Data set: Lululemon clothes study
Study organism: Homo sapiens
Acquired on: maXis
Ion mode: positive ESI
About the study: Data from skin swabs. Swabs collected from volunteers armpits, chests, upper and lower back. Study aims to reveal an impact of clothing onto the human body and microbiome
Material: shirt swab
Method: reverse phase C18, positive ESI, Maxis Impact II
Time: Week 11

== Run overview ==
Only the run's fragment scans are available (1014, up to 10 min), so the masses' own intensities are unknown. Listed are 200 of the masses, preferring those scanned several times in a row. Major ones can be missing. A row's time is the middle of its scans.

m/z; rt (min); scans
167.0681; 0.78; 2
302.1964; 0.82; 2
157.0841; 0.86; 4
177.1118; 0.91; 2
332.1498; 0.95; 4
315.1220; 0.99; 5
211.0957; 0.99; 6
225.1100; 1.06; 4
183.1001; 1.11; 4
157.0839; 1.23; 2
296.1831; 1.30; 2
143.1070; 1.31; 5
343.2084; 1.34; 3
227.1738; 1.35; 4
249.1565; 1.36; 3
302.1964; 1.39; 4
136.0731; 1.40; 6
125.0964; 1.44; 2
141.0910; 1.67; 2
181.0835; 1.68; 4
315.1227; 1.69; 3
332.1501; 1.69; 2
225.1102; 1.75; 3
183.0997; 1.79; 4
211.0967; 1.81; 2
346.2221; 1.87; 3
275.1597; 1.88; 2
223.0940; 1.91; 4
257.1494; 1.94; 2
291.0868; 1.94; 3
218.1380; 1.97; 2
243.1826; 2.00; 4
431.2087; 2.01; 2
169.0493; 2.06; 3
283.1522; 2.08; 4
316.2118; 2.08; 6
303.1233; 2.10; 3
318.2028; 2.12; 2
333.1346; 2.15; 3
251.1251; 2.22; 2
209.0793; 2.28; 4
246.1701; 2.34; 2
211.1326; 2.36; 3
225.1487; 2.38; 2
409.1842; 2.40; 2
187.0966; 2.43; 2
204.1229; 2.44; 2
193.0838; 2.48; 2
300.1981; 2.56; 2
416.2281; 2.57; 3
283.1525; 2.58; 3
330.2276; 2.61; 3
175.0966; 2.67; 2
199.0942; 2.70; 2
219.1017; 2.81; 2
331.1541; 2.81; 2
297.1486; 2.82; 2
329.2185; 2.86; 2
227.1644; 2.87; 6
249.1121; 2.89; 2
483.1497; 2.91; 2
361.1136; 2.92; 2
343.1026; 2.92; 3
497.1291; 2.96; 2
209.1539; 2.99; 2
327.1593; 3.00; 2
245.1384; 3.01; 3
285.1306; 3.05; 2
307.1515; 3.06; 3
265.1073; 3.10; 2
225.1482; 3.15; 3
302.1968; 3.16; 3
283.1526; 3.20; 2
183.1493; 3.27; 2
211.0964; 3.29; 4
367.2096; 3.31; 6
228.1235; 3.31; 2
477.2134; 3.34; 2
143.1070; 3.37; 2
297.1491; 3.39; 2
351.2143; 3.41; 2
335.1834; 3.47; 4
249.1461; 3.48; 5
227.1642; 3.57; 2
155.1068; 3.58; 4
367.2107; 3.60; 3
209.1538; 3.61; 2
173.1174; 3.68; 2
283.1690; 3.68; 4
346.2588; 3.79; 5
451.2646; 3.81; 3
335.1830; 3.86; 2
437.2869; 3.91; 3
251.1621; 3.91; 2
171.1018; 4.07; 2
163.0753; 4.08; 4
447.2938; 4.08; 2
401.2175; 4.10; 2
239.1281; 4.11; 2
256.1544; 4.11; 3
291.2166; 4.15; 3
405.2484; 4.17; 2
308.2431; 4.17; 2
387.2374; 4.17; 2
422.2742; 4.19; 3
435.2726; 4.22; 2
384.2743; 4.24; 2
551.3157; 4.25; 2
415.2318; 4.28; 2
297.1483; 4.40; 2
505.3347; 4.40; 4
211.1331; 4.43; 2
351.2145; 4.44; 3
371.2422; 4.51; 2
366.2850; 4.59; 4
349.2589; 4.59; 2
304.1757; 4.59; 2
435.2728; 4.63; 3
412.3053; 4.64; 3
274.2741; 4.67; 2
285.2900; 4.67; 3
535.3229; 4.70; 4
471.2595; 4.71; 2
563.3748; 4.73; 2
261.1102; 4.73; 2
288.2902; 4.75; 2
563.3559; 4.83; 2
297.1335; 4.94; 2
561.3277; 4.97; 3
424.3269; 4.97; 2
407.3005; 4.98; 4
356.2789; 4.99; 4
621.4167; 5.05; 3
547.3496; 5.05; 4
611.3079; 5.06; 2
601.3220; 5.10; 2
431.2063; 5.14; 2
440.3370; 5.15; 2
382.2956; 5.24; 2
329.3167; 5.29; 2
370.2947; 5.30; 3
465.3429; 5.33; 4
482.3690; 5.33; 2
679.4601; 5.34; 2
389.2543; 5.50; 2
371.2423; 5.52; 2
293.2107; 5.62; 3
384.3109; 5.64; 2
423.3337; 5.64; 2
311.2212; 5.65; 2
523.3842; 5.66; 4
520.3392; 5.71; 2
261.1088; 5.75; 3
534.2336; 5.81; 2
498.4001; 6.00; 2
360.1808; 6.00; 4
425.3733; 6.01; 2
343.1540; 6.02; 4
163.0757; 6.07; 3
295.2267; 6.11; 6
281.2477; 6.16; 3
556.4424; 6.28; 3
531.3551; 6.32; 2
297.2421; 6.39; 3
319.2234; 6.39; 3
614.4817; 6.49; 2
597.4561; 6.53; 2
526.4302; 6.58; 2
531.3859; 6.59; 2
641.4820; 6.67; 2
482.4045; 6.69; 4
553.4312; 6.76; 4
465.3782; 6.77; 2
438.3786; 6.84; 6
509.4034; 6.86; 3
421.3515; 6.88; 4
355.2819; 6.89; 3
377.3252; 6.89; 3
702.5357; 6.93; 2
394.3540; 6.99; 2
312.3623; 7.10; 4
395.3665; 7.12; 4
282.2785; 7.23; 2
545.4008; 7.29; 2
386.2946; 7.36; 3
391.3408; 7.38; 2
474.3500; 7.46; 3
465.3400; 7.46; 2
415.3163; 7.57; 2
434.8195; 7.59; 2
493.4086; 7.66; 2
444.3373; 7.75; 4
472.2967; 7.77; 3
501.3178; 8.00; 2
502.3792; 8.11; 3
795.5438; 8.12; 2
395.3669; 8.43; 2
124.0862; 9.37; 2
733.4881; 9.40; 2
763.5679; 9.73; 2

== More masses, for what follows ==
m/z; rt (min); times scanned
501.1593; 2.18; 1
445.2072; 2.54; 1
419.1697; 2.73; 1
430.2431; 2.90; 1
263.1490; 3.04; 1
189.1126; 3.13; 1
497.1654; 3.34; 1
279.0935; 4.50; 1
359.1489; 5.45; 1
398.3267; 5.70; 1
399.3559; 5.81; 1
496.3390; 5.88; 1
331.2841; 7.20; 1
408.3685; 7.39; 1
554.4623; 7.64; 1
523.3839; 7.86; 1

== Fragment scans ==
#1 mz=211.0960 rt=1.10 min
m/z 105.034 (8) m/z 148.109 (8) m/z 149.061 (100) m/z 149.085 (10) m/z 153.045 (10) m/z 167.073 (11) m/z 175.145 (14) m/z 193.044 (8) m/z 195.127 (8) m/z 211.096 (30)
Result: [M+H]+ of C11H14O4, probably 2-(2-Hydroxyethoxy)ethyl benzoate, O=C(OCCOCCO)c1ccccc1. (p = 0.71). Class: Benzene and substituted derivatives. A better scan would help confirm this.
Candidates for C11H14O4 [M+H]+, with the chance of each:
- 2-(2-Hydroxyethoxy)ethyl benzoate, O=C(OCCOCCO)c1ccccc1 0.71
- not listed 0.29
Assigned peaks:
- 105.034: C7H5O+ benzoyl
- 149.061: C9H9O2+ (*CCOC(=O)c1ccccc1)
- 211.096: C11H15O4+ precursor

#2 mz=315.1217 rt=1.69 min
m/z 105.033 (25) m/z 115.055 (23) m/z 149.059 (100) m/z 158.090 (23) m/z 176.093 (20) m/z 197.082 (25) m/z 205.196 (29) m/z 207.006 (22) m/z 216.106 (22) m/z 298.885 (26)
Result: Tentatively Diethylene glycol dibenzoate, O=C(OCCOCCOC(=O)c1ccccc1)c1ccccc1 (C18H18O5, [M+H]+). Much of the strong signal is not assigned to this ion.

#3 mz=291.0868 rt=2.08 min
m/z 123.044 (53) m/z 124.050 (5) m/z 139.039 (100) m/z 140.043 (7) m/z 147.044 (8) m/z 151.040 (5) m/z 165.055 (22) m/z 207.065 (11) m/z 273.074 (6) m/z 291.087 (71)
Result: C15H14O6, seen as [M+H]+. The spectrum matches epicatechin, Oc1cc(O)c2c(c1)OC(c1ccc(O)c(O)c1)C(O)C2 (MSI level 2). Alternative with the same formula: 3`,4,4`,5,7-Pentahydroxyflavan (Oc1cc(O)c2c(c1)OC(c1ccc(O)c(O)c1)CC2O). Belongs to Phenylpropanoids and polyketides > Flavonoids.
Assigned peaks:
- 123.044: C7H7O2+
- 139.039: C7H7O3+
- 147.044: C9H7O2+
- 151.040: C8H7O3+
- 165.055: C9H9O3+
- 207.065: C11H11O4+ (loss of C4H4O2)
- 273.074: C15H13O5+ (loss of H2O)
- 291.087: C15H15O6+ precursor

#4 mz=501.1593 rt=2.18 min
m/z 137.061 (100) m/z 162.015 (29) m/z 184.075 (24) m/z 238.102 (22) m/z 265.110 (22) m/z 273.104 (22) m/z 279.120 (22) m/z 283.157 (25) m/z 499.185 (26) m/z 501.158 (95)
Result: [M+Na]+ of C20H30O13; probably Kelampayoside A, COc1cc(OC2OC(COC3OCC(O)(CO)C3O)C(O)C(O)C2O)cc(OC)c1OC or a near isomer. (p = 0.82). Class: Organooxygen compounds. Another ion of the same compound would help confirm this.
Assigned peaks:
- 137.061: C8H9O2+
- 265.110: C14H17O5+
- 283.157: C15H23O5+
- 501.158: C20H30NaO13+ precursor

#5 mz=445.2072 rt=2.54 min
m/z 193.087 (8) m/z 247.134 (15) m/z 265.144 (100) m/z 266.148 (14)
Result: [M+H]+ of C21H32O10; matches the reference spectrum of C1(O)C(CO)OC(OC2CC3(C)COC(C)(C2)C3(O)C=CC(C)=CC(=O)O)C(O)C1O. Regioisomers cannot be ruled out by MS2. Class: Lipids and lipid-like molecules / Prenol lipids.
Assigned peaks:
- 193.087: C11H13O3+
- 247.134: C15H19O3+
- 265.144: C15H21O4+

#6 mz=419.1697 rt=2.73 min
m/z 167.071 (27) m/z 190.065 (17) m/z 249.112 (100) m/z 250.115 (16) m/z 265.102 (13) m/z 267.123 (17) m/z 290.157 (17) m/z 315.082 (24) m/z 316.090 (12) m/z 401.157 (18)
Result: [M+H]+ of C22H26O8, probably syringaresinol, COc1cc(C2OCC3C(c4cc(OC)c(O)c(OC)c4)OCC23)cc(OC)c1O. A better scan would help confirm this. (p = 0.71).
Candidates for C22H26O8 [M+H]+, with the chance of each:
- syringaresinol, COc1cc(C2OCC3C(c4cc(OC)c(O)c(OC)c4)OCC23)cc(OC)c1O 0.71
- not listed 0.29
Assigned peaks:
- 167.071: C9H11O3+
- 249.112: C14H17O4+
- 267.123: C14H19O5+ (*C1OCC2C(c3cc(OC)c(O)c(OC)c3)OCC12)
- 401.157: C22H25O7+ (loss of H2O)

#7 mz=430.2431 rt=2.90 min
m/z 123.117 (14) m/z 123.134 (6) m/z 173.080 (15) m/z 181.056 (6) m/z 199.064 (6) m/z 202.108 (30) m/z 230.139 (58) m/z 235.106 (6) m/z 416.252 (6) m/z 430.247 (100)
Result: Tentatively COC(=O)CCC(=O)OCCN1C(C)(C)CC(OC(=O)CCC(=O)OC)CC1(C)C (C21H35NO8, [M+H]+). (p = 0.61). Class: Carboxylic acids and derivatives. A better scan would help confirm this.
Candidates for C21H35NO8 [M+H]+, with the chance of each:
- COC(=O)CCC(=O)OCCN1C(C)(C)CC(OC(=O)CCC(=O)OC)CC1(C)C 0.61
- not listed 0.39
Assigned peaks:
- 123.117: C9H15+
- 173.080: C8H13O4+
- 202.108: C9H16NO4+
- 230.139: C11H20NO4+
- 430.247: C21H36NO8+ precursor

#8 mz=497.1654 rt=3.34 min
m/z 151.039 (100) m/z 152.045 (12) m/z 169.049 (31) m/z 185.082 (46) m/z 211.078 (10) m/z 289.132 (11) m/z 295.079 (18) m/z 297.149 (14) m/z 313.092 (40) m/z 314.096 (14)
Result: Tentatively COc1cc(C(=O)OCC2OC(Oc3cc(OC)c(OC)c(OC)c3)C(O)C(O)C2O)ccc1O or a related isomer (C23H28O12, [M+H]+). (p = 0.52). Class: Tannins.
Candidates for C23H28O12 [M+H]+, with the chance of each:
- COc1cc(C(=O)OCC2OC(Oc3cc(OC)c(OC)c(OC)c3)C(O)C(O)C2O)ccc1O 0.44
- not listed 0.56
Assigned peaks:
- 151.039: C8H7O3+
- 169.049: C8H9O4+
- 185.082: C9H13O4+
- 295.079: C14H15O7+
- 297.149: C19H21O3+
- 313.092: C14H17O8+

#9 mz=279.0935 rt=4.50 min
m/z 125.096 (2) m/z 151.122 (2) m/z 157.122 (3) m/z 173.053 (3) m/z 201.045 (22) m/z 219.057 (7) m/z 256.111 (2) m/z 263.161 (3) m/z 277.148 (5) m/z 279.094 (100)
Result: Tentatively Triphenylphosphine oxide, O=P(c1ccccc1)(c1ccccc1)c1ccccc1 (C18H15OP, [M+H]+).

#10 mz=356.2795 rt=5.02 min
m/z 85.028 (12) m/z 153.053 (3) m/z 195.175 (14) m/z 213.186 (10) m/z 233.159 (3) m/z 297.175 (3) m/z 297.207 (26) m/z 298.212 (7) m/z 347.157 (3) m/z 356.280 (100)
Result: [M+H]+ of CAR 13:1, C20H37NO4 (rule-based lipid annotation). The chain is known only by its carbons and double bonds.
Assigned peaks:
- 85.028: C4H5O2+
- 195.175: C13H23O+
- 213.186: C13H25O2+
- 297.207: C17H29O4+ (loss of C3H9N)
- 356.280: C20H38NO4+ precursor

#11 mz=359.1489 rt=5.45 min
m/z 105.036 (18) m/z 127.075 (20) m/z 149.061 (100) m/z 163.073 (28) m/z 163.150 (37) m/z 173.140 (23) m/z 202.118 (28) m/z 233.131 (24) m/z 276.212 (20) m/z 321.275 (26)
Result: Tentatively Triethylene glycol dibenzoate, O=C(OCCOCCOCCOC(=O)c1ccccc1)c1ccccc1 or a related isomer (C20H22O6, [M+H]+).

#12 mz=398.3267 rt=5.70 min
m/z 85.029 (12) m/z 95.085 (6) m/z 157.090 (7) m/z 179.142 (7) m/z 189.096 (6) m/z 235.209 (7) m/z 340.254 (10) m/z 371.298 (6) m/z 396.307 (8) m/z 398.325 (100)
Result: [M+H]+ of CAR 16:1, C23H43NO4 (rule-based lipid annotation).
Assigned peaks:
- 85.029: C4H5O2+
- 95.085: C7H11+
- 179.142: C12H19O+
- 398.325: C23H44NO4+ precursor

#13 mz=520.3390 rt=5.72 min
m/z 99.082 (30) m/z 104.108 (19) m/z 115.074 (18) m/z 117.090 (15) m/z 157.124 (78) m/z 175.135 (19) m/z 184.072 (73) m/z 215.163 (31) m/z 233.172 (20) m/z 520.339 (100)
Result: Fragments are those of a lysophosphatidylcholine. Mass fits LPC 18:2, C26H50NO7P, as [M+H]+.
Assigned peaks:
- 99.082: C6H11O+
- 104.108: C5H14NO+
- 115.074: C6H11O2+
- 117.090: C6H13O2+
- 157.124: C9H17O2+
- 175.135: C9H19O3+
- 184.072: C5H15NO4P+
- 215.163: C12H23O3+
- 520.339: C26H51NO7P+ precursor

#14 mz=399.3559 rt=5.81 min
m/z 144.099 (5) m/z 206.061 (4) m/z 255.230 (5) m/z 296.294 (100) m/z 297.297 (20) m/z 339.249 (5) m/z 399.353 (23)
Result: [M+H]+ of C23H46N2O3; probably pendecamaine, CCCCCCCCCCCCCCCC(=O)NCCC[N+](C)(C)CC(=O)[O-] or a near isomer. (p = 0.74).
Assigned peaks:
- 255.230: C16H31O2+
- 296.294: C19H38NO+

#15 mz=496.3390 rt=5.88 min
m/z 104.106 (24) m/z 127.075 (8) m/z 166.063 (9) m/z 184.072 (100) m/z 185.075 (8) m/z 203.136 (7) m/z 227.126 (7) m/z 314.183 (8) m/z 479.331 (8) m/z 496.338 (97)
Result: Level 3: LPC 16:0 | C24H50NO7P | [M+H]+. Branching and the place of the chain on the backbone are not determined.
Assigned peaks:
- 104.106: C5H14NO+
- 127.075: C7H11O2+
- 166.063: C5H13NO3P+
- 184.072: C5H15NO4P+
- 227.126: C12H19O4+
- 496.338: C24H51NO7P+ precursor

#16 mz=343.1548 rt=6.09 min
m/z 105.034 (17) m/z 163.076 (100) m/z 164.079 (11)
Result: Tentatively Di(propylene glycol) dibenzoate, CC(COCC(C)OC(=O)c1ccccc1)OC(=O)c1ccccc1 (C20H22O5, [M+H]+). (p = 0.61). Class: Benzene and substituted derivatives.
Candidates for C20H22O5 [M+H]+, with the chance of each:
- Di(propylene glycol) dibenzoate, CC(COCC(C)OC(=O)c1ccccc1)OC(=O)c1ccccc1 0.61
- 2-(2-benzoyloxypropoxy)propyl benzoate, CC(COC(=O)c1ccccc1)OCC(C)OC(=O)c1ccccc1 0.11
- 3-(3-benzoyloxypropoxy)propyl benzoate, O=C(OCCCOCCCOC(=O)c1ccccc1)c1ccccc1 0.10
- 2-(1-benzoyloxypropan-2-yloxy)propyl benzoate, CC(COC(=O)c1ccccc1)OC(C)COC(=O)c1ccccc1 0.09
- not listed 0.09
Assigned peaks:
- 105.034: C7H5O+
- 163.076: C10H11O2+

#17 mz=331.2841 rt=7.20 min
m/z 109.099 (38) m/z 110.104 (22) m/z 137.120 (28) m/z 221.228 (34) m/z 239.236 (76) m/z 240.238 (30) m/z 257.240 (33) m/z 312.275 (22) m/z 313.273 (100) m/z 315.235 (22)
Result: Tentatively the lipid MG 16:0 (C19H38O4, [M+H]+).

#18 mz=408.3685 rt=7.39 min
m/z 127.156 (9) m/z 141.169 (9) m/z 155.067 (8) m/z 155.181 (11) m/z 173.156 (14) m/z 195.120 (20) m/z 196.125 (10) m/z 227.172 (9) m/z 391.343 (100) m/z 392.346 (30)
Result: Tentatively 2-[2-[2-(2-tetradecoxyethoxy)ethoxy]ethoxy]ethanol, CCCCCCCCCCCCCCOCCOCCOCCOCCO or a related isomer (C22H46O5, [M+NH4]+). (p = 0.56). Class: Organooxygen compounds. A better scan would help confirm this.
Assigned peaks:
- 173.156: C10H21O2+
- 391.343: C22H47O5+ (loss of NH3)

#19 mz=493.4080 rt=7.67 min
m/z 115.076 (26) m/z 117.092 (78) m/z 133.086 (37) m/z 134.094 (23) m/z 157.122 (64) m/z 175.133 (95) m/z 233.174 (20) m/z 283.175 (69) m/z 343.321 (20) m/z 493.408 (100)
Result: Tentatively CCCCCCCCCCCCCCCOCCOCCOCCOCCOCCOCCO or a related isomer (C27H56O7, [M+H]+). (p = 0.53).
Assigned peaks:
- 115.076: C6H11O2+
- 117.092: C6H13O2+
- 157.122: C9H17O2+
- 175.133: C9H19O3+
- 233.174: C12H25O4+
- 283.175: C12H27O7+
- 343.321: C21H43O3+
- 493.408: C27H57O7+ precursor

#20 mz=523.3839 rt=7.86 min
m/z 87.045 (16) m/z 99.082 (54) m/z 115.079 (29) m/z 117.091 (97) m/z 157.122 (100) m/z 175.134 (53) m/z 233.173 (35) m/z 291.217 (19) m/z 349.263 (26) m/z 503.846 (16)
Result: Tentatively PPG (9), CC(O)COC(C)COC(C)COC(C)COC(C)COC(C)COC(C)COC(C)COC(C)CO (C27H56O10, [M+H-H2O]+). (p = 0.54). Class: Organooxygen compounds.
Candidates for C27H56O10 [M+H-H2O]+, with the chance of each:
- PPG (9), CC(O)COC(C)COC(C)COC(C)COC(C)COC(C)COC(C)COC(C)COC(C)CO 0.54
- not listed 0.46
Assigned peaks:
- 87.045: C4H7O2+
- 99.082: C6H11O+
- 117.091: C6H13O2+
- 157.122: C9H17O2+
- 175.134: C9H19O3+
- 233.173: C12H25O4+
- 291.217: C15H31O5+

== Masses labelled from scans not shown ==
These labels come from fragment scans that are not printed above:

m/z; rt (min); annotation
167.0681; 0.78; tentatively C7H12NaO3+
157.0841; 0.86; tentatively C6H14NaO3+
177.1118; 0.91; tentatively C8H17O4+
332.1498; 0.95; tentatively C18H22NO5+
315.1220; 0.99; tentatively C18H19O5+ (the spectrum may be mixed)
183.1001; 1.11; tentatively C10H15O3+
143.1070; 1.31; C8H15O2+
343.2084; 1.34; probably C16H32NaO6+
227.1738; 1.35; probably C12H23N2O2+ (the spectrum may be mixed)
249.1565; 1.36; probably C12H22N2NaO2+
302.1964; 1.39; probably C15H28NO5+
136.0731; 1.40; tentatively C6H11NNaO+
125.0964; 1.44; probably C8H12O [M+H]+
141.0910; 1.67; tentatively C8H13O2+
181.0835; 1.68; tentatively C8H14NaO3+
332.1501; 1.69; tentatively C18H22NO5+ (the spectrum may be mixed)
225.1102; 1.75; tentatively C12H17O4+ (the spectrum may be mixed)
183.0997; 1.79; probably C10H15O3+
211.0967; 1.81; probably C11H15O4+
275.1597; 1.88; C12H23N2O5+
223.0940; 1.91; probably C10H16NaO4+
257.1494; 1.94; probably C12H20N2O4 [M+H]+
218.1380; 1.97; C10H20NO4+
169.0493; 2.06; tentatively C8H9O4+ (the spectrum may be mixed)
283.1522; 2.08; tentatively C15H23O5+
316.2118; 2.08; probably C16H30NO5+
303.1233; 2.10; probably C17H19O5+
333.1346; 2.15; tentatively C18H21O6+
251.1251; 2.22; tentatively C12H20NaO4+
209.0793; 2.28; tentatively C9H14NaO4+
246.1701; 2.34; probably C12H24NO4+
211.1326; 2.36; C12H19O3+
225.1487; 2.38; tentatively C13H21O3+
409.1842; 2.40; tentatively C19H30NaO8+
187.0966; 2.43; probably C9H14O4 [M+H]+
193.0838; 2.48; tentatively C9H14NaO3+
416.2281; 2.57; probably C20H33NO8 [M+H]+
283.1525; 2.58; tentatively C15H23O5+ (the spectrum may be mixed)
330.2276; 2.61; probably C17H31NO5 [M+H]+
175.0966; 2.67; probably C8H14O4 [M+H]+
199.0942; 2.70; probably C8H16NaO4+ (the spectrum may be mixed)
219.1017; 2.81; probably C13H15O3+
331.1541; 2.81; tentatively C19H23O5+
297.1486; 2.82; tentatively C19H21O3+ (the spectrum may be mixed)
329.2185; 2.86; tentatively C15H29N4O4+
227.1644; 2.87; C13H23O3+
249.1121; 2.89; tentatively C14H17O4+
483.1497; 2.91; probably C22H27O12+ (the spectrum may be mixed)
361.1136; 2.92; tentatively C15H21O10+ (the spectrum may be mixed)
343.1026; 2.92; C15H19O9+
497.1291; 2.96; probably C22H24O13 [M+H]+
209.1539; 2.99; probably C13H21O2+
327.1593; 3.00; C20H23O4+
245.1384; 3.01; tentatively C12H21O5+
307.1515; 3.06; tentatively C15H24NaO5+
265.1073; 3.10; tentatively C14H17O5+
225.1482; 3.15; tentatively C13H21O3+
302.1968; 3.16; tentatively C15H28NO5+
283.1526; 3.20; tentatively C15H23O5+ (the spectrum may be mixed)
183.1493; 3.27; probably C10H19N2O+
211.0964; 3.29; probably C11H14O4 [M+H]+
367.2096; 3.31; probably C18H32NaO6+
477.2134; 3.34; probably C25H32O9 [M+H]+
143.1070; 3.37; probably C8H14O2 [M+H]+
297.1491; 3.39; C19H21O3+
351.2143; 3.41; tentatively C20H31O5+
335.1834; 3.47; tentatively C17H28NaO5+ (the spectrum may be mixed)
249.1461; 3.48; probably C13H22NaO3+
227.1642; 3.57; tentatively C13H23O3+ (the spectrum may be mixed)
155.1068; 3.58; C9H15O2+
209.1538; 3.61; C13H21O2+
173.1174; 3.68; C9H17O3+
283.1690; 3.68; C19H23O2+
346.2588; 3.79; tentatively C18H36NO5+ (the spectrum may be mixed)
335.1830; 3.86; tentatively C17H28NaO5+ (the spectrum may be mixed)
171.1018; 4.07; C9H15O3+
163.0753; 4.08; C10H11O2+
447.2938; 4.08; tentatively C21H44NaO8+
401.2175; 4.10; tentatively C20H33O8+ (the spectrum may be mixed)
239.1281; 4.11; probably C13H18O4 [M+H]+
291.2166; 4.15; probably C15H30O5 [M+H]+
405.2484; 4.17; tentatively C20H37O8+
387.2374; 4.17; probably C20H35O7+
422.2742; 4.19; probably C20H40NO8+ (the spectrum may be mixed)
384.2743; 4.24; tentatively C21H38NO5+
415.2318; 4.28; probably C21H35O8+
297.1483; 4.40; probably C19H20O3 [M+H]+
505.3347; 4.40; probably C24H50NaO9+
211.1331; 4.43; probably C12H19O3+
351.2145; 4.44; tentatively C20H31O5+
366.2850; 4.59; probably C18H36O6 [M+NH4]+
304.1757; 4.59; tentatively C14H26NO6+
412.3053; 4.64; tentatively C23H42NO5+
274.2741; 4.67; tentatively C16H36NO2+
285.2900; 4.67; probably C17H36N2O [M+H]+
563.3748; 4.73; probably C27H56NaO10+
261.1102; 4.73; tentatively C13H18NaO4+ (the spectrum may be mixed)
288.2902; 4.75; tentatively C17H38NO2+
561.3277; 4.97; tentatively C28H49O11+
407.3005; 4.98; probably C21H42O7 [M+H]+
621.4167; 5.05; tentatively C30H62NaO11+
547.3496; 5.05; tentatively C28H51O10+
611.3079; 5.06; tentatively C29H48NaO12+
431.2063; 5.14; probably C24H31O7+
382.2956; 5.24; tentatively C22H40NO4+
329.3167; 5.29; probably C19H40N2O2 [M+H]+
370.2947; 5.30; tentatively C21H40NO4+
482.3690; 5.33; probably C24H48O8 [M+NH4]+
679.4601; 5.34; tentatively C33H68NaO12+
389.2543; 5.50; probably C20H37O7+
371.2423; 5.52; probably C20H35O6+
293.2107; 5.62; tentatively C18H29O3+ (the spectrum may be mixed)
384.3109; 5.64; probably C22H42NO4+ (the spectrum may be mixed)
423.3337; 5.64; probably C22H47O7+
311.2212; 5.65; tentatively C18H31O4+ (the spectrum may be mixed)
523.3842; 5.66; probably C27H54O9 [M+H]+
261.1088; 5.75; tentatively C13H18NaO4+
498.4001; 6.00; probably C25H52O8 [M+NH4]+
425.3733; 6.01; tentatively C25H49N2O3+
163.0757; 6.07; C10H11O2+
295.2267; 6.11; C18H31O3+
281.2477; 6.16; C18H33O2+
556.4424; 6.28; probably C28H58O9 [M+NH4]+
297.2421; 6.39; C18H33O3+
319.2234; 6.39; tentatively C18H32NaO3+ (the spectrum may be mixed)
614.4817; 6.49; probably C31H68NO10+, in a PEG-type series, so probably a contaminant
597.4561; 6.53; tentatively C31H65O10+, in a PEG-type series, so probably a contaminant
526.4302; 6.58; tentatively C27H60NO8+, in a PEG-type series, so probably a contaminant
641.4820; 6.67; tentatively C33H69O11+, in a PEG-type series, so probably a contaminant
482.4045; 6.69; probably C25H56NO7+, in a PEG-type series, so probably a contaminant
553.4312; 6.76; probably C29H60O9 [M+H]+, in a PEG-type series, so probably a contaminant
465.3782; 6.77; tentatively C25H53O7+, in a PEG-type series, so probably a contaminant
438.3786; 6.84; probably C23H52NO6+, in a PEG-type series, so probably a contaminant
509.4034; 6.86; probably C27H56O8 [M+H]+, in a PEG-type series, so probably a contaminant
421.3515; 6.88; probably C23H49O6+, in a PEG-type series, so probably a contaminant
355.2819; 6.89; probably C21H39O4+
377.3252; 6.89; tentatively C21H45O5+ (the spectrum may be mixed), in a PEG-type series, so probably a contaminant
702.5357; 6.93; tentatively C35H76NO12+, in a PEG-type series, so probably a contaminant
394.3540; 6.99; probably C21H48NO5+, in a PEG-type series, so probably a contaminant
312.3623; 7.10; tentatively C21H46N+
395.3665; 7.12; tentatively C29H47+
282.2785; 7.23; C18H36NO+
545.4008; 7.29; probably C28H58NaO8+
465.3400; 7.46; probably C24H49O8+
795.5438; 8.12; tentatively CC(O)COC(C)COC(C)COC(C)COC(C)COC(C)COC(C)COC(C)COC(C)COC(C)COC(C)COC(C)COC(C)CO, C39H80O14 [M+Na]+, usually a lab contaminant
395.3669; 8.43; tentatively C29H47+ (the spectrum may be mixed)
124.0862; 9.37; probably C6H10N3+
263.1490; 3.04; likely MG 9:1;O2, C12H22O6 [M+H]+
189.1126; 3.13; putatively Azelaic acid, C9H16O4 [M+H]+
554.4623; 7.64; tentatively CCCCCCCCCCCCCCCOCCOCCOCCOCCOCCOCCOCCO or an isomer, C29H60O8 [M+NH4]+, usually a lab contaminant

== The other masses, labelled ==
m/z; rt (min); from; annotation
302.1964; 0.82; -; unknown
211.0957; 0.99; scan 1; likely 2-(2-Hydroxyethoxy)ethyl benzoate, C11H14O4 [M+H]+, usually a lab contaminant
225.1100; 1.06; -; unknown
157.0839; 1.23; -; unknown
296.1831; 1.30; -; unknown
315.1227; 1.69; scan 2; tentatively Diethylene glycol dibenzoate, C18H18O5 [M+H]+ (the spectrum may be mixed), usually a lab contaminant
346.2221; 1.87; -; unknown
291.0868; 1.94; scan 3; putatively epicatechin or an isomer, C15H14O6 [M+H]+
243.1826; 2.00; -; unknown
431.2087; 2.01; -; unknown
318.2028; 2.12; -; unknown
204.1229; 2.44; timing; probably [M+NH4]+ of the molecule that gives 187.0966 (C9H14O4)
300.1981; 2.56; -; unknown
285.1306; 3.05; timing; probably [M+Na]+ of the molecule that gives 263.1490 (likely MG 9:1;O2)
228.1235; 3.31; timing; probably [M+NH4]+ of the molecule that gives 211.0964 (C11H14O4)
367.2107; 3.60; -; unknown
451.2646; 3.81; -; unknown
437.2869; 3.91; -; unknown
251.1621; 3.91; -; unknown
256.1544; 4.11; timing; probably [M+NH4]+ of the molecule that gives 239.1281 (C13H18O4)
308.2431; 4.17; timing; probably [M+NH4]+ of the molecule that gives 291.2166 (C15H30O5)
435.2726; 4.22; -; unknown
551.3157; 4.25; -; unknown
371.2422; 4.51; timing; probably [M+Na]+ of the molecule that gives 366.2850 (C18H36O6)
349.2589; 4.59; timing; probably [M+H]+ of the molecule that gives 366.2850 (C18H36O6)
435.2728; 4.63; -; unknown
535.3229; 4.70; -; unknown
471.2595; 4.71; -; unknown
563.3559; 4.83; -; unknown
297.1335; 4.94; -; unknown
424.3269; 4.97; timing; probably [M+NH4]+ of the molecule that gives 407.3005 (C21H42O7)
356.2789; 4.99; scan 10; CAR 13:1, C20H37NO4 [M+H]+
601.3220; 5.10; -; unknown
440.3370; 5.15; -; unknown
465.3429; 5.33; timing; probably [M+H]+ of the molecule that gives 482.3690 (C24H48O8)
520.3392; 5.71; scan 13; LPC 18:2, C26H50NO7P [M+H]+
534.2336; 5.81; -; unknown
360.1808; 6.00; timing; probably [M+NH4]+ of the molecule that gives 343.1540 (tentatively Di(propylene glycol) dibenzoate), usually a lab contaminant
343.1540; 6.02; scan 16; tentatively Di(propylene glycol) dibenzoate, C20H22O5 [M+H]+, usually a lab contaminant
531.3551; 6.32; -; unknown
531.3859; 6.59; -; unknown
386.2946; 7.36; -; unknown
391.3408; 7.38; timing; probably [M+H]+ of the molecule that gives 408.3685 (C22H46O5), usually a lab contaminant
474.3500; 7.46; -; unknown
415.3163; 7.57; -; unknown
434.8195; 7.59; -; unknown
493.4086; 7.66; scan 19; tentatively CCCCCCCCCCCCCCCOCCOCCOCCOCCOCCOCCO or an isomer, C27H56O7 [M+H]+, usually a lab contaminant
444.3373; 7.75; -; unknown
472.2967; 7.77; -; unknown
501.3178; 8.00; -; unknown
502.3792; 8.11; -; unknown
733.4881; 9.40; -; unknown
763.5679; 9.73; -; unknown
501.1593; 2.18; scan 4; likely Kelampayoside A or an isomer, C20H30O13 [M+Na]+
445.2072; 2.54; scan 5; putatively CC(C=CC1(O)C2(C)COC1(C)CC(OC1OC(CO)C(O)C(O)C1O)C2)=CC(=O)O or an isomer, C21H32O10 [M+H]+
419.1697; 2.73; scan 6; likely syringaresinol, C22H26O8 [M+H]+
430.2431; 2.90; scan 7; tentatively COC(=O)CCC(=O)OCCN1C(C)(C)CC(OC(=O)CCC(=O)OC)CC1(C)C, C21H35NO8 [M+H]+, usually a lab contaminant
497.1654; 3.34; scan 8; tentatively COc1cc(C(=O)OCC2OC(Oc3cc(OC)c(OC)c(OC)c3)C(O)C(O)C2O)ccc1O or an isomer, C23H28O12 [M+H]+
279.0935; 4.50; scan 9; tentatively Triphenylphosphine oxide, C18H15OP [M+H]+, usually a lab contaminant
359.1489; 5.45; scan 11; tentatively Triethylene glycol dibenzoate or an isomer, C20H22O6 [M+H]+, usually a lab contaminant
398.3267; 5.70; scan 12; CAR 16:1, C23H43NO4 [M+H]+
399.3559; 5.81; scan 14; likely pendecamaine or an isomer, C23H46N2O3 [M+H]+, usually a lab contaminant
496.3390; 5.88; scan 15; LPC 16:0, C24H50NO7P [M+H]+
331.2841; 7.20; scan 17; tentatively MG 16:0, C19H38O4 [M+H]+
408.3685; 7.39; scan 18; tentatively 2-[2-[2-(2-tetradecoxyethoxy)ethoxy]ethoxy]ethanol or an isomer, C22H46O5 [M+NH4]+, usually a lab contaminant
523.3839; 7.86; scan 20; tentatively PPG (9), C27H56O10 [M+H-H2O]+, usually a lab contaminant

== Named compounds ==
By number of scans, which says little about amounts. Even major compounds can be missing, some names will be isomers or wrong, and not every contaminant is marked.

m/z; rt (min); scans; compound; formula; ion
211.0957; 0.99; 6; likely 2-(2-Hydroxyethoxy)ethyl benzoate, usually a lab contaminant; C11H14O4; [M+H]+
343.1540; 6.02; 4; tentatively Di(propylene glycol) dibenzoate, usually a lab contaminant; C20H22O5; [M+H]+
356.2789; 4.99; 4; CAR 13:1; C20H37NO4; [M+H]+
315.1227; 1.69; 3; tentatively Diethylene glycol dibenzoate (the spectrum may be mixed), usually a lab contaminant; C18H18O5; [M+H]+
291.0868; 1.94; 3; putatively epicatechin or an isomer; C15H14O6; [M+H]+
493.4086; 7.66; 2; tentatively CCCCCCCCCCCCCCCOCCOCCOCCOCCOCCOCCO or an isomer, usually a lab contaminant; C27H56O7; [M+H]+
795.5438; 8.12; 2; tentatively CC(O)COC(C)COC(C)COC(C)COC(C)COC(C)COC(C)COC(C)COC(C)COC(C)COC(C)COC(C)COC(C)CO, usually a lab contaminant; C39H80O14; [M+Na]+
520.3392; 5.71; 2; LPC 18:2; C26H50NO7P; [M+H]+
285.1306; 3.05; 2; likely MG 9:1;O2; C12H22O6; probably [M+Na]+
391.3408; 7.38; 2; tentatively 2-[2-[2-(2-tetradecoxyethoxy)ethoxy]ethoxy]ethanol or an isomer, usually a lab contaminant; C22H46O5; probably [M+H]+
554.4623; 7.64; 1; tentatively CCCCCCCCCCCCCCCOCCOCCOCCOCCOCCOCCOCCO or an isomer, usually a lab contaminant; C29H60O8; [M+NH4]+
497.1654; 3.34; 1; tentatively COc1cc(C(=O)OCC2OC(Oc3cc(OC)c(OC)c(OC)c3)C(O)C(O)C2O)ccc1O or an isomer; C23H28O12; [M+H]+
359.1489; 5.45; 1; tentatively Triethylene glycol dibenzoate or an isomer, usually a lab contaminant; C20H22O6; [M+H]+
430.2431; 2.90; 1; tentatively COC(=O)CCC(=O)OCCN1C(C)(C)CC(OC(=O)CCC(=O)OC)CC1(C)C, usually a lab contaminant; C21H35NO8; [M+H]+
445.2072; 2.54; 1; putatively CC(C=CC1(O)C2(C)COC1(C)CC(OC1OC(CO)C(O)C(O)C1O)C2)=CC(=O)O or an isomer; C21H32O10; [M+H]+
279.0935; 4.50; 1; tentatively Triphenylphosphine oxide, usually a lab contaminant; C18H15OP; [M+H]+
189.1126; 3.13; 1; putatively Azelaic acid; C9H16O4; [M+H]+
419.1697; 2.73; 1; likely syringaresinol; C22H26O8; [M+H]+
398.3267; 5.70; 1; CAR 16:1; C23H43NO4; [M+H]+
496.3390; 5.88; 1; LPC 16:0; C24H50NO7P; [M+H]+
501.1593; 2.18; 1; likely Kelampayoside A or an isomer; C20H30O13; [M+Na]+
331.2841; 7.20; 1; tentatively MG 16:0; C19H38O4; [M+H]+
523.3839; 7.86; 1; tentatively PPG (9), usually a lab contaminant; C27H56O10; [M+H-H2O]+
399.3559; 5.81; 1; likely pendecamaine or an isomer, usually a lab contaminant; C23H46N2O3; [M+H]+